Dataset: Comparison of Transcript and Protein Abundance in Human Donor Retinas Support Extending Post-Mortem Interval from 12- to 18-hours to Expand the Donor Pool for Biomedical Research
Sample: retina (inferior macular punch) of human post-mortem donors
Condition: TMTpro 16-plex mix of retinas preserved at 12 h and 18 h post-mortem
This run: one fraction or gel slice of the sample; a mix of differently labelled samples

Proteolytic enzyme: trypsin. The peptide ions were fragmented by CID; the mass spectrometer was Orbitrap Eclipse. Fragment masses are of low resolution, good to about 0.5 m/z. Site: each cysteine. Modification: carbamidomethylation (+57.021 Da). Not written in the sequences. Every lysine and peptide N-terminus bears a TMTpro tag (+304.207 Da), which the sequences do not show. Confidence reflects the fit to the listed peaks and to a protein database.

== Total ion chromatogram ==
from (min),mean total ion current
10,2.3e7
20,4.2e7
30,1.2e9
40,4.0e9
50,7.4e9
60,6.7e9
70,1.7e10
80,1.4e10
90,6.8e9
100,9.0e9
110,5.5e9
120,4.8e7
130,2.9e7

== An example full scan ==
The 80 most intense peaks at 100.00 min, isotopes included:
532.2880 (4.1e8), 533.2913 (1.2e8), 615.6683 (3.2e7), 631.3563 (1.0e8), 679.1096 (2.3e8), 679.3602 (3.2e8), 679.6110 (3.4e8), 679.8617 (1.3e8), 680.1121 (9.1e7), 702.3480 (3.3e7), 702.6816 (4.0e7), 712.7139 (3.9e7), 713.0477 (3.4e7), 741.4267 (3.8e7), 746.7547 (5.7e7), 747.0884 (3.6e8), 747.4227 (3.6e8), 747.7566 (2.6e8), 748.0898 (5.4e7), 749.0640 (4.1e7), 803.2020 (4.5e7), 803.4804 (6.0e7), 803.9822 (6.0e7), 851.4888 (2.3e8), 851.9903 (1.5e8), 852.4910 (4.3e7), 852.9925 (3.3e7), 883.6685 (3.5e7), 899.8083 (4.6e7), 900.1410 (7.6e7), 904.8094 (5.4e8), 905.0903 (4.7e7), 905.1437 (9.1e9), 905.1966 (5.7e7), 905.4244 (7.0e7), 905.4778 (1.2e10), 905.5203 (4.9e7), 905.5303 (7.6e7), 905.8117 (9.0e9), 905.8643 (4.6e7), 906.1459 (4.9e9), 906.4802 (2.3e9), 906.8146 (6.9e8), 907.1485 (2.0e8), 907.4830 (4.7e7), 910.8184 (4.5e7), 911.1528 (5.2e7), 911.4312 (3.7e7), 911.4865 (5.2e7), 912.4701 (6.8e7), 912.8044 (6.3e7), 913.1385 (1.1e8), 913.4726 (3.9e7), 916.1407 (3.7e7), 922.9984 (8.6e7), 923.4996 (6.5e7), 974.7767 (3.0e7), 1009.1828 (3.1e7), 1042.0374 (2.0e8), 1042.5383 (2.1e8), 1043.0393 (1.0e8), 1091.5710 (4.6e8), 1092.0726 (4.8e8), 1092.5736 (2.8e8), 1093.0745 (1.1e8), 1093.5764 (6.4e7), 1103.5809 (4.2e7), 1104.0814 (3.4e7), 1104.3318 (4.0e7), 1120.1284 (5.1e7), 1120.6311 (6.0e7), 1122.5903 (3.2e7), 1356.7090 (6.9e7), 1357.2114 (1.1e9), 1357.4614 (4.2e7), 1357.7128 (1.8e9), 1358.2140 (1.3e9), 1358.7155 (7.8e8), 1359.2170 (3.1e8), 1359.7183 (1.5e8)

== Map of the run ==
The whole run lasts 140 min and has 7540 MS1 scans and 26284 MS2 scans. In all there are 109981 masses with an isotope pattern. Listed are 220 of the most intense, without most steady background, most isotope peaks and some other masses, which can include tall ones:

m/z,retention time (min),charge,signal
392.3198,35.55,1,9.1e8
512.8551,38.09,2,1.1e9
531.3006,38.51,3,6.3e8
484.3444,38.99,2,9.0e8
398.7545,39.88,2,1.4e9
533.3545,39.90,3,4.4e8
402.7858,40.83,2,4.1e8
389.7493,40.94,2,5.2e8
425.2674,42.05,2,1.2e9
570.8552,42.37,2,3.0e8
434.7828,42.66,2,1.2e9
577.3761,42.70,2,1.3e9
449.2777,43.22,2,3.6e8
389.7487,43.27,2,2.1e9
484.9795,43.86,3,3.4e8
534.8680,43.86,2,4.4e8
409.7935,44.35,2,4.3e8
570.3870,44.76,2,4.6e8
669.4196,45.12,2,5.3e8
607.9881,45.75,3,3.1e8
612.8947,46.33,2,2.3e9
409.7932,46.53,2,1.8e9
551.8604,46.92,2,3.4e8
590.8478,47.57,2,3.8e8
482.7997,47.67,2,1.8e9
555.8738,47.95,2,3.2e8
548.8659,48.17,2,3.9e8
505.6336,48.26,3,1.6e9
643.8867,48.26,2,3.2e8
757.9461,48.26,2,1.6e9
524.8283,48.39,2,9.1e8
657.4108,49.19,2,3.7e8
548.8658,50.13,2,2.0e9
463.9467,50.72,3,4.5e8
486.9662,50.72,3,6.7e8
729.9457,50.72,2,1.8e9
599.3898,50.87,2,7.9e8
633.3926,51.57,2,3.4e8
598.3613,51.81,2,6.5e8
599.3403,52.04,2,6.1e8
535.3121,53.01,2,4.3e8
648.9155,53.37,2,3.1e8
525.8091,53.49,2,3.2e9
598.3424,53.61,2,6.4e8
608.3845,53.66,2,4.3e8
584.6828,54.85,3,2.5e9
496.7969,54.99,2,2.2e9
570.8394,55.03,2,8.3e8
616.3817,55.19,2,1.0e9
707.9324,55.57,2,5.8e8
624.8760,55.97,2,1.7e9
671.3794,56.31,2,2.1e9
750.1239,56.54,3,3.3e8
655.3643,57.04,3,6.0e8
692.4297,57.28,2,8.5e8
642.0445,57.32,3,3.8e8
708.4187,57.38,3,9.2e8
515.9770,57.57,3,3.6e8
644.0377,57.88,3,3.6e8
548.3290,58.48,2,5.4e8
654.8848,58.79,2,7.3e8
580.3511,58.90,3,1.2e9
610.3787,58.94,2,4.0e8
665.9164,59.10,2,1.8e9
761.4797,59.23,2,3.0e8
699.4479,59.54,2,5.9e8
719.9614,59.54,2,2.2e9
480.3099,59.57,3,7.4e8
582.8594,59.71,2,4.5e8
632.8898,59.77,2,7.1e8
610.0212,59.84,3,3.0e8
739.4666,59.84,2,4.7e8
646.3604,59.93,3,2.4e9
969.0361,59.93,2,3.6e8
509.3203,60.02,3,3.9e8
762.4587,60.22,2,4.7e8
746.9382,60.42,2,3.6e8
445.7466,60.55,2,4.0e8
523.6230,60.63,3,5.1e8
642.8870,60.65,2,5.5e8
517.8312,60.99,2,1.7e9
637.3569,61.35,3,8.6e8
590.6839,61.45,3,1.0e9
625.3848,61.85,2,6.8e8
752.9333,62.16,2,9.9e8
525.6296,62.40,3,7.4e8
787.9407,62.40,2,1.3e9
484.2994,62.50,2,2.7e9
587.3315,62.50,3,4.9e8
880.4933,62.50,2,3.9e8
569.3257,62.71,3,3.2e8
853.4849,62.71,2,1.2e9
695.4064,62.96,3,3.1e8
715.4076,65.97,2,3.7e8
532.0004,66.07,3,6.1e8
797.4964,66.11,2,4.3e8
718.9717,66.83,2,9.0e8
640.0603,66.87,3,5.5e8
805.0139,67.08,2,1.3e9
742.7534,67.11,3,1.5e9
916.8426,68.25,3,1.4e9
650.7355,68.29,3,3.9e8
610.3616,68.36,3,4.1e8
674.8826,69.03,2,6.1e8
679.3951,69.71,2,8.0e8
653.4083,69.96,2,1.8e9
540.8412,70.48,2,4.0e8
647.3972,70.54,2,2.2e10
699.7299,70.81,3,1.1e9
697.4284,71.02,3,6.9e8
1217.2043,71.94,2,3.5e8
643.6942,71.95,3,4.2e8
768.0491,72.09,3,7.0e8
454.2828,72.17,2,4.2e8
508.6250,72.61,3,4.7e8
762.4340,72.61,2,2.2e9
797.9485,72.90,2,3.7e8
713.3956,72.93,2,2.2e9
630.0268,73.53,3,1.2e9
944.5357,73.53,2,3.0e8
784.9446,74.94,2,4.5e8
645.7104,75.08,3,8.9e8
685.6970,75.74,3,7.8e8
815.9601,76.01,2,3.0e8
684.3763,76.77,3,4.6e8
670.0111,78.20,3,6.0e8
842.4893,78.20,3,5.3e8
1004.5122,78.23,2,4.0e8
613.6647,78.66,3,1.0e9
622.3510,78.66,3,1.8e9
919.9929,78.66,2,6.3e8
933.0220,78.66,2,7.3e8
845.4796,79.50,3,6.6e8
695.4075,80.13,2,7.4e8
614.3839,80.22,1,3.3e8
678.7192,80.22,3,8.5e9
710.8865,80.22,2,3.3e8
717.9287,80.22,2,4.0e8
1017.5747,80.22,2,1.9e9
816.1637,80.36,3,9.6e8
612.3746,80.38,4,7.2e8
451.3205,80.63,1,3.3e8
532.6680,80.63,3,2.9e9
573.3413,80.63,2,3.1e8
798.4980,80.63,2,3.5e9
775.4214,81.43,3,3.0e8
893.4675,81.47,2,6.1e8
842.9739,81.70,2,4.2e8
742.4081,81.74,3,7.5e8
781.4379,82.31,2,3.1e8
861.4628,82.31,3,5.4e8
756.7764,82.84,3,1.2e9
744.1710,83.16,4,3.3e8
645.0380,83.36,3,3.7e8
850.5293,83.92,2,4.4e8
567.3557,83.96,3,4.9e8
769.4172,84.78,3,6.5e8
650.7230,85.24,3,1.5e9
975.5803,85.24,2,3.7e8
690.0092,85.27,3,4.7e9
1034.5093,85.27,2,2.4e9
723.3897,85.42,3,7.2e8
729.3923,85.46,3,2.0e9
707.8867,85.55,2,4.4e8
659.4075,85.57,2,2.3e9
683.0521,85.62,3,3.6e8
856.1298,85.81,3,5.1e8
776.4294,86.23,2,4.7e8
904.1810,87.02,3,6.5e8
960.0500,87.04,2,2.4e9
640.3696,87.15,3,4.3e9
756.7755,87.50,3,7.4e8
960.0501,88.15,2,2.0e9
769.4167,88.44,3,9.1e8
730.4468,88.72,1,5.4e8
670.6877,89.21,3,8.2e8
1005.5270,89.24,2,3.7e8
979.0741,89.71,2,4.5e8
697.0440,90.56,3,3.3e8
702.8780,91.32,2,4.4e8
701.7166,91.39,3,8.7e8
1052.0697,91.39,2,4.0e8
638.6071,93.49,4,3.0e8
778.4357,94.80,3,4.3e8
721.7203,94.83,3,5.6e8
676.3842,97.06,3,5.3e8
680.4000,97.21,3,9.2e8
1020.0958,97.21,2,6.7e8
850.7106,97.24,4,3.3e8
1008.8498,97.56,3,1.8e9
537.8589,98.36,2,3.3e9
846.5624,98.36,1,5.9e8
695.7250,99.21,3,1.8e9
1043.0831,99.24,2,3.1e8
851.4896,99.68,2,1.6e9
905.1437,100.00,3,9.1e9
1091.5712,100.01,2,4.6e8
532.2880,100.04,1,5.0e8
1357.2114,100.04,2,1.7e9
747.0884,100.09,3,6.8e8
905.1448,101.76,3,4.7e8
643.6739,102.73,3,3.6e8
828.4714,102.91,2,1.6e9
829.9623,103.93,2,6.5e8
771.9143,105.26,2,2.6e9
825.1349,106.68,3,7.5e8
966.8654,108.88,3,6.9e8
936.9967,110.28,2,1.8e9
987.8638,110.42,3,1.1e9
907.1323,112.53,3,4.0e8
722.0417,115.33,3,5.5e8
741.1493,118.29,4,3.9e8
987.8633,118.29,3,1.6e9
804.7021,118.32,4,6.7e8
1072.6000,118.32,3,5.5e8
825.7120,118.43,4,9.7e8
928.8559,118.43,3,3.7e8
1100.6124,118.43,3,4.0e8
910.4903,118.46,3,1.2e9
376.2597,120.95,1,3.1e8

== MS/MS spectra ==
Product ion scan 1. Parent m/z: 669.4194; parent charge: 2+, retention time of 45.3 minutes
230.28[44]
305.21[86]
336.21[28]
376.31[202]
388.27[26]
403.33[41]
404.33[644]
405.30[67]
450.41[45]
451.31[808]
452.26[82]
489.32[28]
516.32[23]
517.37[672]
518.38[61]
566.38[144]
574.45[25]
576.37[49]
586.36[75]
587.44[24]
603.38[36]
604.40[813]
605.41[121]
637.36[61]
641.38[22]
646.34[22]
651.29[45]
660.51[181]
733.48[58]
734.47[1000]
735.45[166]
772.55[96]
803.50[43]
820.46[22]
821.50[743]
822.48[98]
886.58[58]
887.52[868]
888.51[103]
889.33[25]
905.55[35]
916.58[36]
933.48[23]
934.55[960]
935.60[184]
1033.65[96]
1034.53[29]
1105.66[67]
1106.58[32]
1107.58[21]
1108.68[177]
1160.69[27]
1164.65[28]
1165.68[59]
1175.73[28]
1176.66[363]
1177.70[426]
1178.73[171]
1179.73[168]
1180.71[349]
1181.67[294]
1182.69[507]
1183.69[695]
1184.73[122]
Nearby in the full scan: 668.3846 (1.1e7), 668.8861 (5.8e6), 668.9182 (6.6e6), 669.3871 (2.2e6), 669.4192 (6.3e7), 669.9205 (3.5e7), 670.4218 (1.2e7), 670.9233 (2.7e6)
Assigned peaks: 376.31 a1 | 404.33 b1 | 405.30 b1 iso1 | 451.31 y1 | 452.26 y1 iso1 | 489.32 a2 | 517.37 b2 | 518.38 b2 iso1 | 566.38 y2 | 576.37 a3 | 586.36 b3-H2O | 587.44 b3-H2O iso1 | 604.40 b3 | 605.41 b3 iso1 | 637.36 y3 | 660.51 precursor-H2O^2+ | 734.47 y4 | 735.45 y4 iso1 | 772.55 b5 | 803.50 y5-H2O | 821.50 y5 | 822.48 y5 iso1 | 887.52 b6 | 888.51 b6 iso1 | 916.58 y6-H2O | 934.55 y6 | 935.60 y6 iso1
Proposed sequence: VLSPADK
ID confidence: firm

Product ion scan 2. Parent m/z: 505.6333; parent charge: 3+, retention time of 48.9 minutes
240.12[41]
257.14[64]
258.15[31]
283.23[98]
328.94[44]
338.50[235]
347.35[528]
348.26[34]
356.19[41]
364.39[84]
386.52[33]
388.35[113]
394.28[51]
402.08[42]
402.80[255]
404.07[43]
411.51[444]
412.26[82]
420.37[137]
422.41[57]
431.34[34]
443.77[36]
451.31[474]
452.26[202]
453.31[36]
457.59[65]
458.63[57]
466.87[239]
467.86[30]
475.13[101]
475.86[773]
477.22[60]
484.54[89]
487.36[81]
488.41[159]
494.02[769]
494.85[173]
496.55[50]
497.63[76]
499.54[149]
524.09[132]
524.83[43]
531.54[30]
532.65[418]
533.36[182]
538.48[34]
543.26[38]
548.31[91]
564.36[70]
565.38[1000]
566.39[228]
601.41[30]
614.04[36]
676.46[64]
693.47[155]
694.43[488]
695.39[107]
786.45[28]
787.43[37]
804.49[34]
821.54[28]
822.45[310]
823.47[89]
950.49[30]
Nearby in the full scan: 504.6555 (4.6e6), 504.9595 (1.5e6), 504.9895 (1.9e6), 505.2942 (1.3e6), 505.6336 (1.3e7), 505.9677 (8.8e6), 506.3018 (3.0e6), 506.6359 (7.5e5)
Assigned peaks: 283.23 y2^2+ or b2^2+ | 347.35 y3^2+ | 402.80 b4-H2O^2+ or y4-NH3^2+ | 411.51 y4^2+ | 451.31 y1 | 466.87 b5-H2O^2+ or y5-H2O^2+ | 475.86 y5^2+ or b5^2+ | 532.65 y6^2+ or b6^2+ | 548.31 y2-NH3 or b2-NH3 | 565.38 y2 or b2 | 693.47 y3 | 694.43 b3 | 695.39 b3 iso1 | 821.54 y4 | 822.45 b4 | 823.47 b4 iso1
Proposed sequence: FLEQQNK
ID confidence: firm

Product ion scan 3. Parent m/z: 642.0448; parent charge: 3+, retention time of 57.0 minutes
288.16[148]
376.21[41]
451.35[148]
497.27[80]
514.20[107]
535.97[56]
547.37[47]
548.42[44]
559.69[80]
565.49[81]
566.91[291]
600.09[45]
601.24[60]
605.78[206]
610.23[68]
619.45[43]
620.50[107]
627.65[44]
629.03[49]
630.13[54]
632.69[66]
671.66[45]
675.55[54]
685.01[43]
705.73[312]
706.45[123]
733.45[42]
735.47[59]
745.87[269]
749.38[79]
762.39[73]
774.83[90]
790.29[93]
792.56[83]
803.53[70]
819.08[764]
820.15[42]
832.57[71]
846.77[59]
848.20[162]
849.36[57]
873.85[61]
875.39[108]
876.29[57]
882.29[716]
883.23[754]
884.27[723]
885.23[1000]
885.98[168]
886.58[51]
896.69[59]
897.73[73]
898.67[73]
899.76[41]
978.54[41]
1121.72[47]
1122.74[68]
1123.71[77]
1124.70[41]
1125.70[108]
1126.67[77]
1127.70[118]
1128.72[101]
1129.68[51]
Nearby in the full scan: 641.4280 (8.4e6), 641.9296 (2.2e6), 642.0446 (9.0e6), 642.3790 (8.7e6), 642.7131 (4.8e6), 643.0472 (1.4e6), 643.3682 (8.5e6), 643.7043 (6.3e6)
Assigned peaks: 288.16 y2 | 376.21 b1 | 497.27 y4-NH3 | 514.20 y4 | 566.91 y6^2+ | 705.73 b7^2+ | 745.87 b8-NH3^2+ or b8-H2O^2+ | 774.83 y10^2+ | 792.56 b5 | 819.08 b9^2+ | 875.39 b10^2+ | 978.54 b6
Proposed sequence: ALSSEWKPEIR
ID confidence: firm

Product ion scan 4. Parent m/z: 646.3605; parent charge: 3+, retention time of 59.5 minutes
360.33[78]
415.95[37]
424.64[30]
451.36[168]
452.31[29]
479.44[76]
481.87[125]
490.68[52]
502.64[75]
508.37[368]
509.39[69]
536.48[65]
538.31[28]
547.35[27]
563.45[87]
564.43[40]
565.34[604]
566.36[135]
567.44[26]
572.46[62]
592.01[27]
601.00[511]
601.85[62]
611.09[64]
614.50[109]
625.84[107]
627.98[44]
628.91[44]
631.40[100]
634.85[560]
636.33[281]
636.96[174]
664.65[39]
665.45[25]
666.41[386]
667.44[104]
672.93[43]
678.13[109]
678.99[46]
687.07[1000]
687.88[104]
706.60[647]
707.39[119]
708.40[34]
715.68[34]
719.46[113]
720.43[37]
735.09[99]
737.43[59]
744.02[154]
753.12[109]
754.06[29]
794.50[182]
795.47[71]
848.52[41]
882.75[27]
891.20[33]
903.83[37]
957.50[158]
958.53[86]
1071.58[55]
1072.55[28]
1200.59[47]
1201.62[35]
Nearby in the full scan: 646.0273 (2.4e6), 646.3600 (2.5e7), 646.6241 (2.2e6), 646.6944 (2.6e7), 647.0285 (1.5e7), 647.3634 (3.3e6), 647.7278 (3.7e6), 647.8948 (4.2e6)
Assigned peaks: 451.36 y1 | 452.31 y1 iso1 | 481.87 y7-H2O^2+ | 490.68 y7^2+ | 508.37 y2 | 509.39 y2 iso1 | 536.48 b6^2+ | 547.35 y3-H2O | 563.45 y8-H2O^2+ | 565.34 y3 | 566.36 y3 iso1 | 572.46 y8^2+ | 601.00 b7^2+ | 631.40 b3 | 636.33 b8^2+ | 666.41 y4 | 667.44 y4 iso1 | 678.13 b9-H2O^2+ | 687.07 b9^2+ | 706.60 b10-H2O^2+ | 719.46 y5-H2O | 735.09 b11-H2O^2+ | 737.43 y5 | 744.02 b11^2+ | 794.50 b4 | 795.47 b4 iso1 | 848.52 y6-H2O | 957.50 b5 | 958.53 b5 iso1 | 1071.58 b6 | 1072.55 b6 iso1 | 1200.59 b7 | 1201.62 b7 iso1
Proposed sequence: INVYYNEATGGK
ID confidence: firm

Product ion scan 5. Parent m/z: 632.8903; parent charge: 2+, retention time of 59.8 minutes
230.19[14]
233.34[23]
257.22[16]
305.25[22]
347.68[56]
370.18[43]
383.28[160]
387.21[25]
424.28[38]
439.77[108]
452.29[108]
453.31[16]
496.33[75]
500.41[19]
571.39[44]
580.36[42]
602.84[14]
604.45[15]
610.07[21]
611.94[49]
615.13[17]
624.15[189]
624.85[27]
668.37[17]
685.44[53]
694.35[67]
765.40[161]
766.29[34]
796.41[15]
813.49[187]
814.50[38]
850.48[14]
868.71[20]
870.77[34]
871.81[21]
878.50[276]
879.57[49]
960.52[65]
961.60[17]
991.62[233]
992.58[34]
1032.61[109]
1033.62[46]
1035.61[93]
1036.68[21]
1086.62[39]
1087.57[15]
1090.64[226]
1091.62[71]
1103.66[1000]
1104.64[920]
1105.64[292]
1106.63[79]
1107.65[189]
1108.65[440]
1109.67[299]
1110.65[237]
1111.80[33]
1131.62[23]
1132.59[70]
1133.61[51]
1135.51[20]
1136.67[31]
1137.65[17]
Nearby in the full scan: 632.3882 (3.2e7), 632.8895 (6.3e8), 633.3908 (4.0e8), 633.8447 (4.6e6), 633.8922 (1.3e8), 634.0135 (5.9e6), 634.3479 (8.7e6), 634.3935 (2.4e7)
Assigned peaks: 370.18 y3-NH3 | 387.21 y3 | 424.28 a1 | 452.29 b1 | 453.31 b1 iso1 | 571.39 y5 | 580.36 b2 | 624.15 precursor-H2O^2+ | 685.44 y6 | 694.35 b3 | 765.40 b4 | 766.29 b4 iso1 | 813.49 y7 | 814.50 y7 iso1 | 878.50 b5 | 879.57 b5 iso1 | 991.62 b6 | 992.58 b6 iso1 | 1090.64 b7 | 1091.62 b7 iso1
Proposed sequence: FQNALLVR
ID confidence: tentative
Next best: FQNALIVR (tentative)
Mass alone cannot separate the I and L versions.

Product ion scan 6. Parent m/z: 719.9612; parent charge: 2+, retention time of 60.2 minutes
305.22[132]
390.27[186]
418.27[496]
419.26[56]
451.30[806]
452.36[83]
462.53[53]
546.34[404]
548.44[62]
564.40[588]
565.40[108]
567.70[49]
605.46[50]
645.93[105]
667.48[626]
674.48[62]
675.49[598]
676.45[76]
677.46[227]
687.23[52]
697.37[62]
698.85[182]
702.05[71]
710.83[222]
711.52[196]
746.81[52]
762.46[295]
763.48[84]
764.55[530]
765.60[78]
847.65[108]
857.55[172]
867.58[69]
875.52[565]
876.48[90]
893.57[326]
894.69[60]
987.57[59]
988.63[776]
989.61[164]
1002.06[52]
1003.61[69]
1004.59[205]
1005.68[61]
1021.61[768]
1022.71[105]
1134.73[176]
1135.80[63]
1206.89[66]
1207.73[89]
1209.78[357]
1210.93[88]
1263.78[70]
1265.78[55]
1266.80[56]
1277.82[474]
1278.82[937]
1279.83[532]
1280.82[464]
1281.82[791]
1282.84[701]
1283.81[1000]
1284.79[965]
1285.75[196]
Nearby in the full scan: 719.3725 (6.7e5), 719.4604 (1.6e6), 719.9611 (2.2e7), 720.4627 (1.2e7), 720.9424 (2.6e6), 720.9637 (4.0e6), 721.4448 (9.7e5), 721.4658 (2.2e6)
Assigned peaks: 390.27 a1 | 418.27 b1 | 419.26 b1 iso1 | 451.30 y1 | 452.36 y1 iso1 | 546.34 b2 | 564.40 y2 | 565.40 y2 iso1 | 675.49 b3 | 676.45 b3 iso1 | 677.46 y3 | 710.83 precursor-H2O^2+ | 762.46 b4 | 763.48 b4 iso1 | 764.55 y4 | 765.60 y4 iso1 | 857.55 b5-H2O | 875.52 b5 | 876.48 b5 iso1 | 893.57 y5 | 894.69 y5 iso1 | 988.63 b6 | 989.61 b6 iso1 | 1003.61 y6-H2O | 1004.59 y6-NH3 | 1005.68 y6-NH3 iso1 | 1021.61 y6 | 1022.71 y6 iso1
Proposed sequence: LQESLLK
ID confidence: good

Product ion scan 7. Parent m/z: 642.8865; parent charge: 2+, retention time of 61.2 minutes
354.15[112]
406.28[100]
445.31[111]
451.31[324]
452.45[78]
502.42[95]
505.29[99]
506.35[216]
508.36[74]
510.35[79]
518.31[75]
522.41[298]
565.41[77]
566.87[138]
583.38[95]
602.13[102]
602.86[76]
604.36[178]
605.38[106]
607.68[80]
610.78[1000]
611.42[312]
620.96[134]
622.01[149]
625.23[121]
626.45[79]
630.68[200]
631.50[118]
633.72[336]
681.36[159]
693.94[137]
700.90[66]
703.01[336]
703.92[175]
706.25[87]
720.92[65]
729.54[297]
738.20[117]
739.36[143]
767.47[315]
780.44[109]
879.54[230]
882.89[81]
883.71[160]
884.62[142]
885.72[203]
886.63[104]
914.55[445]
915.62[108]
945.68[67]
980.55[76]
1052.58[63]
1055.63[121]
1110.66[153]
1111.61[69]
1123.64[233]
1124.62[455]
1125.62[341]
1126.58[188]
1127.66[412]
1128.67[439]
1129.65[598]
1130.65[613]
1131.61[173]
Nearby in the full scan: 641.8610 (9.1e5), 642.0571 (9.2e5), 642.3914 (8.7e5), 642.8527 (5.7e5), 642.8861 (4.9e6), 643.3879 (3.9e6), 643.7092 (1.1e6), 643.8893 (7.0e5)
Assigned peaks: 354.15 y3-NH3 | 406.28 b1 | 505.29 b2 | 518.31 y4 | 604.36 b3 | 633.72 precursor-H2O^2+ | 681.36 y5 | 767.47 b4 | 780.44 y6 | 879.54 y7 | 914.55 b5 | 915.62 b5 iso1 | 1110.66 b7 | 1111.61 b7 iso1
Proposed sequence: TVVYFPVR
ID confidence: good

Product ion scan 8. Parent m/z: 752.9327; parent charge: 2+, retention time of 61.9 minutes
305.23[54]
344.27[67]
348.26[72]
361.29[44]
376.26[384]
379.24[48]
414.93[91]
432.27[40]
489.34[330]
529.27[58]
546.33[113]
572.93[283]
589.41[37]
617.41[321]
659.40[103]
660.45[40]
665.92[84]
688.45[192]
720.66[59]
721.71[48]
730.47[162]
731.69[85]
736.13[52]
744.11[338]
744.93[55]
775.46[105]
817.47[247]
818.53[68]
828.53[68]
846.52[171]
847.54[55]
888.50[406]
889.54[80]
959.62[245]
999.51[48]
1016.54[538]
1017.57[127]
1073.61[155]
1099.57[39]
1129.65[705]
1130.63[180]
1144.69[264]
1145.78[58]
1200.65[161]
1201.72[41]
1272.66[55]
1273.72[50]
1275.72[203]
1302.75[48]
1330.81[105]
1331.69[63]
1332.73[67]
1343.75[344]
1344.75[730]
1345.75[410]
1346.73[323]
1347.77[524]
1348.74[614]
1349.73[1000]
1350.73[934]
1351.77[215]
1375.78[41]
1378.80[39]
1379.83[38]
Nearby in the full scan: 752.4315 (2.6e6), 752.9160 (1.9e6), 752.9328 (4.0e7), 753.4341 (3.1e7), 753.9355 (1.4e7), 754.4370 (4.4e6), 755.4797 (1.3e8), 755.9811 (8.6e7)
Assigned peaks: 344.27 y2-NH3 | 348.26 a1 | 361.29 y2 | 376.26 b1 | 432.27 y3 | 489.34 b2 | 529.27 y4-NH3 | 546.33 y4 | 589.41 a3 | 617.41 b3 | 659.40 y5 | 688.45 b4 | 730.47 y6 | 744.11 precursor-H2O^2+ | 775.46 b5 | 817.47 y7 | 828.53 b6-H2O | 846.52 b6 | 847.54 b6 iso1 | 888.50 y8 | 889.54 y8 iso1 | 959.62 b7 | 999.51 y9-NH3 | 1016.54 y9 | 1017.57 y9 iso1 | 1073.61 b8 | 1129.65 y10 | 1130.63 y10 iso1 | 1144.69 b9 | 1145.78 b9 iso1 | 1302.75 a10 | 1330.81 b10 | 1331.69 b10 iso1
Proposed sequence: ALQASALNAWR
ID confidence: firm

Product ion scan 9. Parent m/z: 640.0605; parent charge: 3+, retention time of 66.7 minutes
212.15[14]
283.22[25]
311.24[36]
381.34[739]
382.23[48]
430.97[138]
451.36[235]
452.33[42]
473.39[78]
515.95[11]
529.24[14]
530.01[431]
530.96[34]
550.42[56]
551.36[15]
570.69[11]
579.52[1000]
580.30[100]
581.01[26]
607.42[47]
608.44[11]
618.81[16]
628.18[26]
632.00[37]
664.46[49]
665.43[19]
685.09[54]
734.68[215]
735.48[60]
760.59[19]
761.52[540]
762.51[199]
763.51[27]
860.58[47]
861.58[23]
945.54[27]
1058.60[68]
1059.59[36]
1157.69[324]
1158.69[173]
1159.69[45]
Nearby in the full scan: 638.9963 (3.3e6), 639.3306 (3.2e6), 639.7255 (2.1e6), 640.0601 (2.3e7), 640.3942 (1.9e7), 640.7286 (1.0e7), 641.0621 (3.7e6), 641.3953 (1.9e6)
Assigned peaks: 381.34 y5^2+ | 430.97 y6^2+ | 451.36 y1 | 452.33 y1 iso1 | 473.39 b6^2+ | 530.01 b7^2+ | 550.42 y2 | 551.36 y2 iso1 | 579.52 b8^2+ | 607.42 y3 | 608.44 y3 iso1 | 628.18 b9^2+ | 664.46 y4 | 665.43 y4 iso1 | 685.09 b11^2+ | 734.68 b12^2+ or y12-H2O^2+ | 761.52 y5 | 762.51 y5 iso1 | 860.58 y6 | 861.58 y6 iso1 | 945.54 b6 | 1058.60 b7 | 1059.59 b7 iso1 | 1157.69 b8 | 1158.69 b8 iso1
Proposed sequence: QIGDNLIVPGGVK
ID confidence: firm

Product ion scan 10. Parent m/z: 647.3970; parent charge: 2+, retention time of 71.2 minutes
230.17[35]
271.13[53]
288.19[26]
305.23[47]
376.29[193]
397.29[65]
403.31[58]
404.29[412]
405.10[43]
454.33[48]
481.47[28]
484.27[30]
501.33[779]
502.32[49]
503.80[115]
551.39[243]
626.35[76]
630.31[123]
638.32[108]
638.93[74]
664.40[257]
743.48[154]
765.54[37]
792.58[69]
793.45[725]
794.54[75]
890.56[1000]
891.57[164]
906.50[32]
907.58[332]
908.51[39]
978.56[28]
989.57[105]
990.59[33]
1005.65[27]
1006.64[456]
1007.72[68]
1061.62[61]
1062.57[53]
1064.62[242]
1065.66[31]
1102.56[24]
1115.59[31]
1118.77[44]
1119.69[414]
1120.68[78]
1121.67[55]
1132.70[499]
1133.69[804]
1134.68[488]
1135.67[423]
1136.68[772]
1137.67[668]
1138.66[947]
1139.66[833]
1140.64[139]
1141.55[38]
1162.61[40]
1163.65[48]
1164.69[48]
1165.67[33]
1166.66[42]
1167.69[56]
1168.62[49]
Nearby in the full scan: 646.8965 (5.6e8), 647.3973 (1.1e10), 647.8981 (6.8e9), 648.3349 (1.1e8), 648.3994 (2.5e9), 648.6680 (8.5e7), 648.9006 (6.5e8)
Assigned peaks: 271.13 y2-NH3 | 288.19 y2 | 376.29 a1 | 404.29 b1 | 405.10 b1 iso1 | 484.27 y4-NH3 | 501.33 y4 | 502.32 y4 iso1 | 551.39 b2 | 630.31 y5 | 638.32 precursor-H2O^2+ | 664.40 b3 | 743.48 y6 | 765.54 a4 | 793.45 b4 | 794.54 b4 iso1 | 890.56 y7 | 891.57 y7 iso1 | 907.58 b5 | 908.51 b5 iso1 | 989.57 b6-NH3 | 990.59 b6-NH3 iso1 | 1006.64 b6 | 1007.72 b6 iso1 | 1119.69 b7 | 1120.68 b7 iso1
Proposed sequence: VFLENVIR
ID confidence: firm

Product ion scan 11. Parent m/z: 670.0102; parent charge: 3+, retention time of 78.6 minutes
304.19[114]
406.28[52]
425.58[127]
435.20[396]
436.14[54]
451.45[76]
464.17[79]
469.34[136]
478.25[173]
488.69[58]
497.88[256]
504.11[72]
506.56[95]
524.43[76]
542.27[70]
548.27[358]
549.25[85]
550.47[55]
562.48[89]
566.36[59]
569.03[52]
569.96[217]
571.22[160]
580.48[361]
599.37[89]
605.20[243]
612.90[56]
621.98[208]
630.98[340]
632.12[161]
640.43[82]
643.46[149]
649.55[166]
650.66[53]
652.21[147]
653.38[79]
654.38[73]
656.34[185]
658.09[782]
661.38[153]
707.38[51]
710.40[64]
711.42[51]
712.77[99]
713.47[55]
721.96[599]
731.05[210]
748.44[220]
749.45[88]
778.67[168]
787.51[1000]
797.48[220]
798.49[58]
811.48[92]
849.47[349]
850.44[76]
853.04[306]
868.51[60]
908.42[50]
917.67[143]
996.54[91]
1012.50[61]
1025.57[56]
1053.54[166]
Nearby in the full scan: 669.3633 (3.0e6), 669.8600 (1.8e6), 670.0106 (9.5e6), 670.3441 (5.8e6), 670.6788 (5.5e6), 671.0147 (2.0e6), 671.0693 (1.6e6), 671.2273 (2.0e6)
Assigned peaks: 304.19 y2 | 435.20 y3 | 436.14 y3 iso1 | 469.34 b8-H2O^2+ | 478.25 b8^2+ | 497.88 b9-H2O^2+ | 548.27 y4 | 549.25 y4 iso1 | 571.22 y10^2+ or b10-H2O^2+ | 580.48 b10^2+ | 599.37 y11^2+ | 621.98 b11-H2O^2+ | 630.98 b11^2+ | 643.46 y5-H2O | 653.38 b4 | 661.38 y5 | 710.40 b5 | 721.96 b13-H2O^2+ | 731.05 b13^2+ | 748.44 y6 | 749.45 y6 iso1 | 787.51 b14^2+ | 811.48 b6 | 849.47 y7 | 853.04 b15^2+ | 868.51 b7 | 908.42 b16-H2O^2+ | 917.67 b16^2+ | 996.54 y8 | 1012.50 b9 | 1053.54 y9
Proposed sequence: SFGGGTGSGFTSLLMER
ID confidence: firm

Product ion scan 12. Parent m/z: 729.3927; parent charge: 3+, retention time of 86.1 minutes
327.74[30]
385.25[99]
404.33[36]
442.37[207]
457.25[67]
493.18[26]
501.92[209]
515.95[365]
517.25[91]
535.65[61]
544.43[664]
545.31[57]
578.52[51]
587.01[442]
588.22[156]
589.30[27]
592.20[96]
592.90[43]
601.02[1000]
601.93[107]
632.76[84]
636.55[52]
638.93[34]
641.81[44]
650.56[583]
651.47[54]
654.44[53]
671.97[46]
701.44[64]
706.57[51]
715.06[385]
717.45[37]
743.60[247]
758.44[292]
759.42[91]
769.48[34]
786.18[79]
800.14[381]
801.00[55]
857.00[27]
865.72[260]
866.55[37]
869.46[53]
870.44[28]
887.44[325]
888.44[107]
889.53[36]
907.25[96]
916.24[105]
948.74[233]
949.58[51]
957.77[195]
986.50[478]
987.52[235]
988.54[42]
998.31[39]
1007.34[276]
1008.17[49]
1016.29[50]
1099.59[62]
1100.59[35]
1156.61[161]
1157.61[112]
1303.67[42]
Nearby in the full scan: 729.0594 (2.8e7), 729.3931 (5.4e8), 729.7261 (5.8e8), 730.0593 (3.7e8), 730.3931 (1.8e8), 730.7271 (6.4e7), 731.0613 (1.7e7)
Assigned peaks: 327.74 b3^2+ | 385.25 b4^2+ | 404.33 b1 | 442.37 b5^2+ | 457.25 y4 | 515.95 b6^2+ | 517.25 b2 | 544.43 b7^2+ | 601.02 b8^2+ | 650.56 b9^2+ | 654.44 b3 | 701.44 y6 | 715.06 b10^2+ | 743.60 b11^2+ | 758.44 y7 | 759.42 y7 iso1 | 769.48 b4 | 800.14 b12^2+ | 865.72 b13^2+ | 869.46 y8-H2O | 870.44 y8-H2O iso1 | 887.44 y8 | 888.44 y8 iso1 | 907.25 b14-H2O^2+ | 916.24 b14^2+ | 957.77 b15-H2O^2+ | 986.50 y9 | 987.52 y9 iso1 | 1016.29 b16^2+ | 1099.59 y10 | 1100.59 y10 iso1 | 1156.61 y11 | 1157.61 y11 iso1 | 1303.67 y12
Proposed sequence: VIHDNFGIVEGLMTTVH
ID confidence: firm

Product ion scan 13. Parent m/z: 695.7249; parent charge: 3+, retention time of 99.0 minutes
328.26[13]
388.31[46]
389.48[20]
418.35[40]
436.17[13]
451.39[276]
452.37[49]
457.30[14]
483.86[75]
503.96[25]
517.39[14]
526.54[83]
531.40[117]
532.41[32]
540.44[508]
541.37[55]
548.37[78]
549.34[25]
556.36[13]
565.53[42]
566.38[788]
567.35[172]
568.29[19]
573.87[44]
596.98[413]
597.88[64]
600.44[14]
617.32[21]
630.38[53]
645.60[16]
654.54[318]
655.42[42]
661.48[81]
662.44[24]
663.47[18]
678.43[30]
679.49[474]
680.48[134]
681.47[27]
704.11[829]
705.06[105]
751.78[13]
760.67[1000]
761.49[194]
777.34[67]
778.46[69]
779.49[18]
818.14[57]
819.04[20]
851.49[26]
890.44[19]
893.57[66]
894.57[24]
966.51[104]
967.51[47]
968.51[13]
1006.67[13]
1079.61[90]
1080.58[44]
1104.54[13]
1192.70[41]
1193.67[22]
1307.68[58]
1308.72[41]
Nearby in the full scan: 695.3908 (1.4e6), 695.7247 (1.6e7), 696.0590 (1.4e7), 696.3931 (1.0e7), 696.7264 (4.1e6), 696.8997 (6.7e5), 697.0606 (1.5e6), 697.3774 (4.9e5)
Assigned peaks: 418.35 b1 | 451.39 y1 | 452.37 y1 iso1 | 503.96 y6^2+ | 531.40 b2 | 532.41 b2 iso1 | 540.44 b6^2+ | 548.37 y2-H2O | 566.38 y2 | 567.35 y2 iso1 | 596.98 b7^2+ | 654.54 b8^2+ | 661.48 y3-H2O | 679.49 y3 | 680.48 y3 iso1 | 704.11 b9^2+ | 760.67 b10^2+ | 818.14 b11^2+ | 851.49 b4 | 893.57 y5 | 894.57 y5 iso1 | 966.51 b5 | 967.51 b5 iso1 | 1006.67 y6 | 1079.61 b6 | 1080.58 b6 iso1 | 1192.70 b7 | 1193.67 b7 iso1 | 1307.68 b8 | 1308.72 b8 iso1
Proposed sequence: LICCDILDVLDK
ID confidence: firm

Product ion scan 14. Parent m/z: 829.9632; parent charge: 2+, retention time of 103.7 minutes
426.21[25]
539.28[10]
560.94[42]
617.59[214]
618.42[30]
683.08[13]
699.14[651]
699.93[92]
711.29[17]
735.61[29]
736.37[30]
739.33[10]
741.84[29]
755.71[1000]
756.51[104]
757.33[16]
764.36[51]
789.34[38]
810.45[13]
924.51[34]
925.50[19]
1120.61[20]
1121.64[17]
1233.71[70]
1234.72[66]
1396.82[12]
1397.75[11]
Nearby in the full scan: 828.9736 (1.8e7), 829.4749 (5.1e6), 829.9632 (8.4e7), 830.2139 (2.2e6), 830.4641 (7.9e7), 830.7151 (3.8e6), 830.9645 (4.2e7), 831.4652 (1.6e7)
Assigned peaks: 426.21 y3 | 539.28 y4 | 810.45 b5 | 924.51 b6 | 925.50 b6 iso1 | 1120.61 b8 | 1121.64 b8 iso1 | 1233.71 b9 | 1234.72 b9 iso1 | 1396.82 b10 | 1397.75 b10 iso1
Proposed sequence: SAAIYNPVIYIM
ID confidence: good

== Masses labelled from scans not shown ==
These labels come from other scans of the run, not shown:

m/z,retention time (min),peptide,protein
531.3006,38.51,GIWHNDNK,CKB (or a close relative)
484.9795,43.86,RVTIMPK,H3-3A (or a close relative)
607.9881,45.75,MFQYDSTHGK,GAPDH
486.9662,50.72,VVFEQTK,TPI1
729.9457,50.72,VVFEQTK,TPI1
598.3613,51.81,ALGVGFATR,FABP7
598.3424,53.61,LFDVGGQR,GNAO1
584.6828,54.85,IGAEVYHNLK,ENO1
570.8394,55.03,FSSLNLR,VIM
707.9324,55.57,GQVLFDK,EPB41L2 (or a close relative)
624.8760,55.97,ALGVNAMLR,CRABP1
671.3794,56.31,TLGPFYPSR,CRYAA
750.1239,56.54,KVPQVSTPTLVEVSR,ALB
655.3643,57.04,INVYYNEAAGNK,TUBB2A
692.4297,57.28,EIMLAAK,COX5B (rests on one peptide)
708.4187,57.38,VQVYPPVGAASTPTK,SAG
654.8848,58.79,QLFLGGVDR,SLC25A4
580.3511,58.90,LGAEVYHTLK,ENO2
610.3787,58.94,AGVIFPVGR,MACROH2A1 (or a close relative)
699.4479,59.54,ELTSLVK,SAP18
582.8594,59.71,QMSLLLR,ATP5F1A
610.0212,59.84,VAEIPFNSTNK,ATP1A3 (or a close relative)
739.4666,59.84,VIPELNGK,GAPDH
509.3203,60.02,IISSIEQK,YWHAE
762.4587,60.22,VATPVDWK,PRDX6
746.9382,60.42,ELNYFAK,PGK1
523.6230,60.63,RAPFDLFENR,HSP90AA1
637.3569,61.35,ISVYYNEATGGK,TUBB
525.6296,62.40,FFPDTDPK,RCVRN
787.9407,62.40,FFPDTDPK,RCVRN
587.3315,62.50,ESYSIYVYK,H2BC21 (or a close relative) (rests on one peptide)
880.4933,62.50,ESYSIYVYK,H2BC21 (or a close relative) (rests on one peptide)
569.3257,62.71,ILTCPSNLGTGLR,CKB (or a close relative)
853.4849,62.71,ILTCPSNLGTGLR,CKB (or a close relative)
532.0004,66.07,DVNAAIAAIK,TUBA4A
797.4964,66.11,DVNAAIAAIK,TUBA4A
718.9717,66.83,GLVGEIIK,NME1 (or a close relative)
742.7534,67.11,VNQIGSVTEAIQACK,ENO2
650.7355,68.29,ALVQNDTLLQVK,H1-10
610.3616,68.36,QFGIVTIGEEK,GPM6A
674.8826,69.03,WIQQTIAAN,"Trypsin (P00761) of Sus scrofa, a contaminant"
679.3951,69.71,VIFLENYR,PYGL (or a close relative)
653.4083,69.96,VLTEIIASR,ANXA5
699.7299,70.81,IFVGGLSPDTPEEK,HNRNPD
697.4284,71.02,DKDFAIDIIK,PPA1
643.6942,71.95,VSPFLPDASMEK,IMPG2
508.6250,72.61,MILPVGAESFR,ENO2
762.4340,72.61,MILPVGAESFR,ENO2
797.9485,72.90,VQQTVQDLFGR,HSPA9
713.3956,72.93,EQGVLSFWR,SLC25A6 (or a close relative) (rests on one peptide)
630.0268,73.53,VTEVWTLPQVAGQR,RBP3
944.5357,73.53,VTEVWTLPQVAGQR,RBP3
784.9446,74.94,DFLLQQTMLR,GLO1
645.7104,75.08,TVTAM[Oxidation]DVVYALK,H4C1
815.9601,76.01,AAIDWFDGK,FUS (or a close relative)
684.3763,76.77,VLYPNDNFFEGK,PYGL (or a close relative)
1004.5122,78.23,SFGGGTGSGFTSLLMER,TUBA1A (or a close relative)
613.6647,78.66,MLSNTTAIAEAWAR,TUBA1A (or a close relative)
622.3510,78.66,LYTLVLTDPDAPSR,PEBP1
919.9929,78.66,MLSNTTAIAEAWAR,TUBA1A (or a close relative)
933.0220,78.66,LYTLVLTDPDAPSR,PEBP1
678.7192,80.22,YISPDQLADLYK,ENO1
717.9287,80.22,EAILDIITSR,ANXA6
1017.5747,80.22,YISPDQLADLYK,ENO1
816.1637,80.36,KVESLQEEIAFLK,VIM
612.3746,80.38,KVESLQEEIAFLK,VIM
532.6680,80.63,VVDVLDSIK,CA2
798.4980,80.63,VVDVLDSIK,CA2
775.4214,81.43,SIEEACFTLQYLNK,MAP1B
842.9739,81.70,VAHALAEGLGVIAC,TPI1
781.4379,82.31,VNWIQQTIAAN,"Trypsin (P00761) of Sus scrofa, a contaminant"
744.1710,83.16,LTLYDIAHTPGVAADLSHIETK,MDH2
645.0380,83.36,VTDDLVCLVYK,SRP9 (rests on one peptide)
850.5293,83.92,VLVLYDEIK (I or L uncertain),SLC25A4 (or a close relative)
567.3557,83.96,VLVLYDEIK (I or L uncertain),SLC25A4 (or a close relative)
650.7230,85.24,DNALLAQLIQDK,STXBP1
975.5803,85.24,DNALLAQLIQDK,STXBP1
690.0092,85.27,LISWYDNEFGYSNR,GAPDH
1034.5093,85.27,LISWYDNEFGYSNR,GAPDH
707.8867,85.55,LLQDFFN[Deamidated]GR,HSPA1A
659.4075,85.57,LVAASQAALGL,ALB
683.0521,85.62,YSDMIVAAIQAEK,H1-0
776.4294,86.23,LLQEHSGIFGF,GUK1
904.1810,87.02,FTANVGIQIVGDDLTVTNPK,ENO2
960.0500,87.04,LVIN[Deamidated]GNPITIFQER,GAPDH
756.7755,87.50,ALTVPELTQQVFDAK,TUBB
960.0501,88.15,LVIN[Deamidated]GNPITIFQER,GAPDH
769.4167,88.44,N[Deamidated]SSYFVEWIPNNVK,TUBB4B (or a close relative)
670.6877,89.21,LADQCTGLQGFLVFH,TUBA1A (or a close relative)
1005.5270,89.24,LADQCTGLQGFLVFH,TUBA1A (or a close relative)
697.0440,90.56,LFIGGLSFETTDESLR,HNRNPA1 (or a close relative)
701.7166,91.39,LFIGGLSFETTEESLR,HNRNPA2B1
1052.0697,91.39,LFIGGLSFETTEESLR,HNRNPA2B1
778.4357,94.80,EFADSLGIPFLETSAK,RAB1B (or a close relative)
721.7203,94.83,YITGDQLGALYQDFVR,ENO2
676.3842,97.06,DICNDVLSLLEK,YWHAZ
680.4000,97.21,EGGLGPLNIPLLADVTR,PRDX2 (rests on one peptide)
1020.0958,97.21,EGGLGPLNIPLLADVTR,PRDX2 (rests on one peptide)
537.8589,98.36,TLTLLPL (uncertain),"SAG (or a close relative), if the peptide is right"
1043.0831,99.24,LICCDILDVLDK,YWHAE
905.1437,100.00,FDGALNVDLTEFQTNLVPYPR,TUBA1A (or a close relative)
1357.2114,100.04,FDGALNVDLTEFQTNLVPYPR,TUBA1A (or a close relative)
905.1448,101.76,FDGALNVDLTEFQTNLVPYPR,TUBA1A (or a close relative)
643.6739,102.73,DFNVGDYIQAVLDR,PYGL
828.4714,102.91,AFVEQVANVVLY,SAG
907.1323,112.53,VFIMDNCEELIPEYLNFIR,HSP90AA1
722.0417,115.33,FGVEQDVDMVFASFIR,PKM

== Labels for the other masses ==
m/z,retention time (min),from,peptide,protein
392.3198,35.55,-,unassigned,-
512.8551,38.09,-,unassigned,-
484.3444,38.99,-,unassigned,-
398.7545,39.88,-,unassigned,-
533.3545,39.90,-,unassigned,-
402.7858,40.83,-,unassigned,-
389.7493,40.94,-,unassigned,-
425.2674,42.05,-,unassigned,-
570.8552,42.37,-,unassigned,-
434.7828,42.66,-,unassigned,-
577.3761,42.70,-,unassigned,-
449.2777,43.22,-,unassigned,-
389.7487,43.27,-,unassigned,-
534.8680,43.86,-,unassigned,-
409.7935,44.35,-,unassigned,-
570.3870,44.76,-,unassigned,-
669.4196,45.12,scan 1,VLSPADK,HBA1 (or a close relative)
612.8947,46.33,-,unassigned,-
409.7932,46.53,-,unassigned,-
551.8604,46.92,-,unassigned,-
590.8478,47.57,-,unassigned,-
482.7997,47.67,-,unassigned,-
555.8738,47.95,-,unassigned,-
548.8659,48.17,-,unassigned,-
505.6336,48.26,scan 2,FLEQQNK,VIM (or a close relative)
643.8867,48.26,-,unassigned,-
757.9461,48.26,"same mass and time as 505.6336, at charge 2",FLEQQNK,VIM (or a close relative)
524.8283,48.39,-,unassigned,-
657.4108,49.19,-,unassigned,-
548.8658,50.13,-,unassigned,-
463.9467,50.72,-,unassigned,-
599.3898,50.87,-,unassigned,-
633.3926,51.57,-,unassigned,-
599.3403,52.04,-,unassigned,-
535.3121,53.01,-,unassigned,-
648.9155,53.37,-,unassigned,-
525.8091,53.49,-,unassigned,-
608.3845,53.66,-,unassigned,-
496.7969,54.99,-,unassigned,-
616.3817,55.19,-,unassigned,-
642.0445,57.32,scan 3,ALSSEWKPEIR,NCAM1
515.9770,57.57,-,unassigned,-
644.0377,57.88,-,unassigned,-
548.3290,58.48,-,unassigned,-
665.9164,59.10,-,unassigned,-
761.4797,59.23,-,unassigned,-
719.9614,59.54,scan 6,LQESLLK,SAG (or a close relative)
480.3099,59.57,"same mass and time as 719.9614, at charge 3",LQESLLK,SAG (or a close relative)
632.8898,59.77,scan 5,FQNALLVR (I or L uncertain),ALB
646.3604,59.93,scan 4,INVYYNEATGGK,TUBB4B
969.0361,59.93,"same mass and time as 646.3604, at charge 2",INVYYNEATGGK,TUBB4B
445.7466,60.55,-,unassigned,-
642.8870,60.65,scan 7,TVVYFPVR,GSTP1
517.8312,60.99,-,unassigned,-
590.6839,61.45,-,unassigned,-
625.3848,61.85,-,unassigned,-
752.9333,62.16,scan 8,ALQASALNAWR,ALDOC
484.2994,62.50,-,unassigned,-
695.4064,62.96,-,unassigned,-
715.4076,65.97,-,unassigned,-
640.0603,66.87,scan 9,QIGDNLIVPGGVK,DPYSL3
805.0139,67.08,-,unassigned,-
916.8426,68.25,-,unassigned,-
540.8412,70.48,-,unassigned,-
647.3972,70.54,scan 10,VFLENVIR,H4C1
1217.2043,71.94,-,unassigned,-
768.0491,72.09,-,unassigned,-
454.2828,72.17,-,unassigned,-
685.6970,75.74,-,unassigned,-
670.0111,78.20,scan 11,SFGGGTGSGFTSLLMER,TUBA1A (or a close relative)
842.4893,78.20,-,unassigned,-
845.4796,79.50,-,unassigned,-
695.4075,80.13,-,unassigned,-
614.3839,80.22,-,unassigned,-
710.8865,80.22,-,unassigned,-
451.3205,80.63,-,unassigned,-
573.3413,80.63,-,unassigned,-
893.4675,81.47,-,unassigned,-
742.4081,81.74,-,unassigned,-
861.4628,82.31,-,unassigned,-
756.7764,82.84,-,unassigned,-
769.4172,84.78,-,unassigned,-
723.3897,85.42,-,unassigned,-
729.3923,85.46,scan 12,VIHDNFGIVEGLMTTVH,GAPDH
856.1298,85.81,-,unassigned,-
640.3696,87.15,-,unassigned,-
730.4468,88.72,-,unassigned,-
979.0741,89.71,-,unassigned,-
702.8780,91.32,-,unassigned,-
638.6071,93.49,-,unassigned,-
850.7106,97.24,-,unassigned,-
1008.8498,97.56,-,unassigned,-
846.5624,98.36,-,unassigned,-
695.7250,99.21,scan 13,LICCDILDVLDK,YWHAE
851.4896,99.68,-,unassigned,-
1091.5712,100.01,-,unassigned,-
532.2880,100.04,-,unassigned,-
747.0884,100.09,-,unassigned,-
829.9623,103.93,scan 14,SAAIYNPVIYIM,RHO
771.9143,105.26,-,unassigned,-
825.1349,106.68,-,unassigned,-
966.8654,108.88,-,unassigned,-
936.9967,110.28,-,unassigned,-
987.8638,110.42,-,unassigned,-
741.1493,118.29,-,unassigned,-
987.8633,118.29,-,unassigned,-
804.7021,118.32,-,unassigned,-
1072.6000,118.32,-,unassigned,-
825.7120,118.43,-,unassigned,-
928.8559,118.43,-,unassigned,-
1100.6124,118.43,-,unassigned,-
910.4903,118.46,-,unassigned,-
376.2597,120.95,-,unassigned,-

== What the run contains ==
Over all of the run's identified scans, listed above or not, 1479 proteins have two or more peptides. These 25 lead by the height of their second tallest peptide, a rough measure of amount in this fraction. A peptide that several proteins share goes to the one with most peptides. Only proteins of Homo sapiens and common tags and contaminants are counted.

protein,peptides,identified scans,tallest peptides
"Tubulin alpha-1A chain (TUBA1A, Q71U36) (or a close relative)",27,85,9.1e9 7.4e9 2.8e9
"Glyceraldehyde-3-phosphate dehydrogenase (GAPDH, P04406)",29,112,4.7e9 4.2e9 3.4e9
"Alpha-enolase (ENO1, P06733)",21,112,8.5e9 2.5e9 2.9e8
"S-arrestin (SAG, P10523)",23,53,3.3e9 2.3e9 2.2e9
"Gamma-enolase (ENO2, P09104)",19,82,2.2e9 1.5e9 1.2e9
"Albumin (ALB, P02768)",27,37,2.3e9 1.1e9 7.1e8
"Fructose-bisphosphate aldolase C (ALDOC, P09972)",13,24,1.6e9 9.9e8 1.9e8
"Vimentin (VIM, P08670)",19,42,1.6e9 9.6e8 8.3e8
"Tubulin beta-4B chain (TUBB4B, P68371)",22,38,2.4e9 9.1e8 2.1e8
"Histone H4 (H4C1, P62805)",7,20,2.2e10 8.9e8 5.8e7
"Tubulin beta chain (TUBB, P07437)",3,7,8.6e8 7.4e8 2.5e7
"Creatine kinase B-type (CKB, P12277)",20,56,1.2e9 6.3e8 2.6e8
"Band 4.1-like protein 2 (EPB41L2, O43491)",13,15,6.6e8 5.8e8 2.2e7
"Pyruvate kinase PKM (PKM, P14618)",18,53,1.0e9 5.5e8 2.8e8
"ADP/ATP translocase 1 (SLC25A4, P12235)",13,19,7.3e8 4.9e8 2.7e8
"Glycogen phosphorylase, liver form (PYGL, P06737)",19,28,8.0e8 4.6e8 3.6e8
"Triosephosphate isomerase (TPI1, P60174)",12,22,1.8e9 4.2e8 2.3e8
"Heat shock protein HSP 90-alpha (HSP90AA1, P07900)",19,30,5.1e8 4.0e8 1.1e8
"Core histone macro-H2A.1 (MACROH2A1, O75367)",13,13,5.8e8 4.0e8 5.1e7
"14-3-3 protein epsilon (YWHAE, P62258)",3,5,1.8e9 3.9e8 2.9e6
"Trypsin (P00761, Sus scrofa), a common contaminant",4,4,6.1e8 3.1e8 3.3e7
"Heterogeneous nuclear ribonucleoprotein A3 (HNRNPA3, P51991)",4,10,4.2e8 2.9e8 1.8e7
"Phosphatidylethanolamine-binding protein 1 (PEBP1, P30086)",9,12,1.8e9 2.8e8 2.8e8
"14-3-3 protein zeta/delta (YWHAZ, P63104)",6,10,5.3e8 2.7e8 8.5e7
"Heat shock cognate 71 kDa protein (HSPA8, P11142)",19,38,9.3e8 2.6e8 1.5e8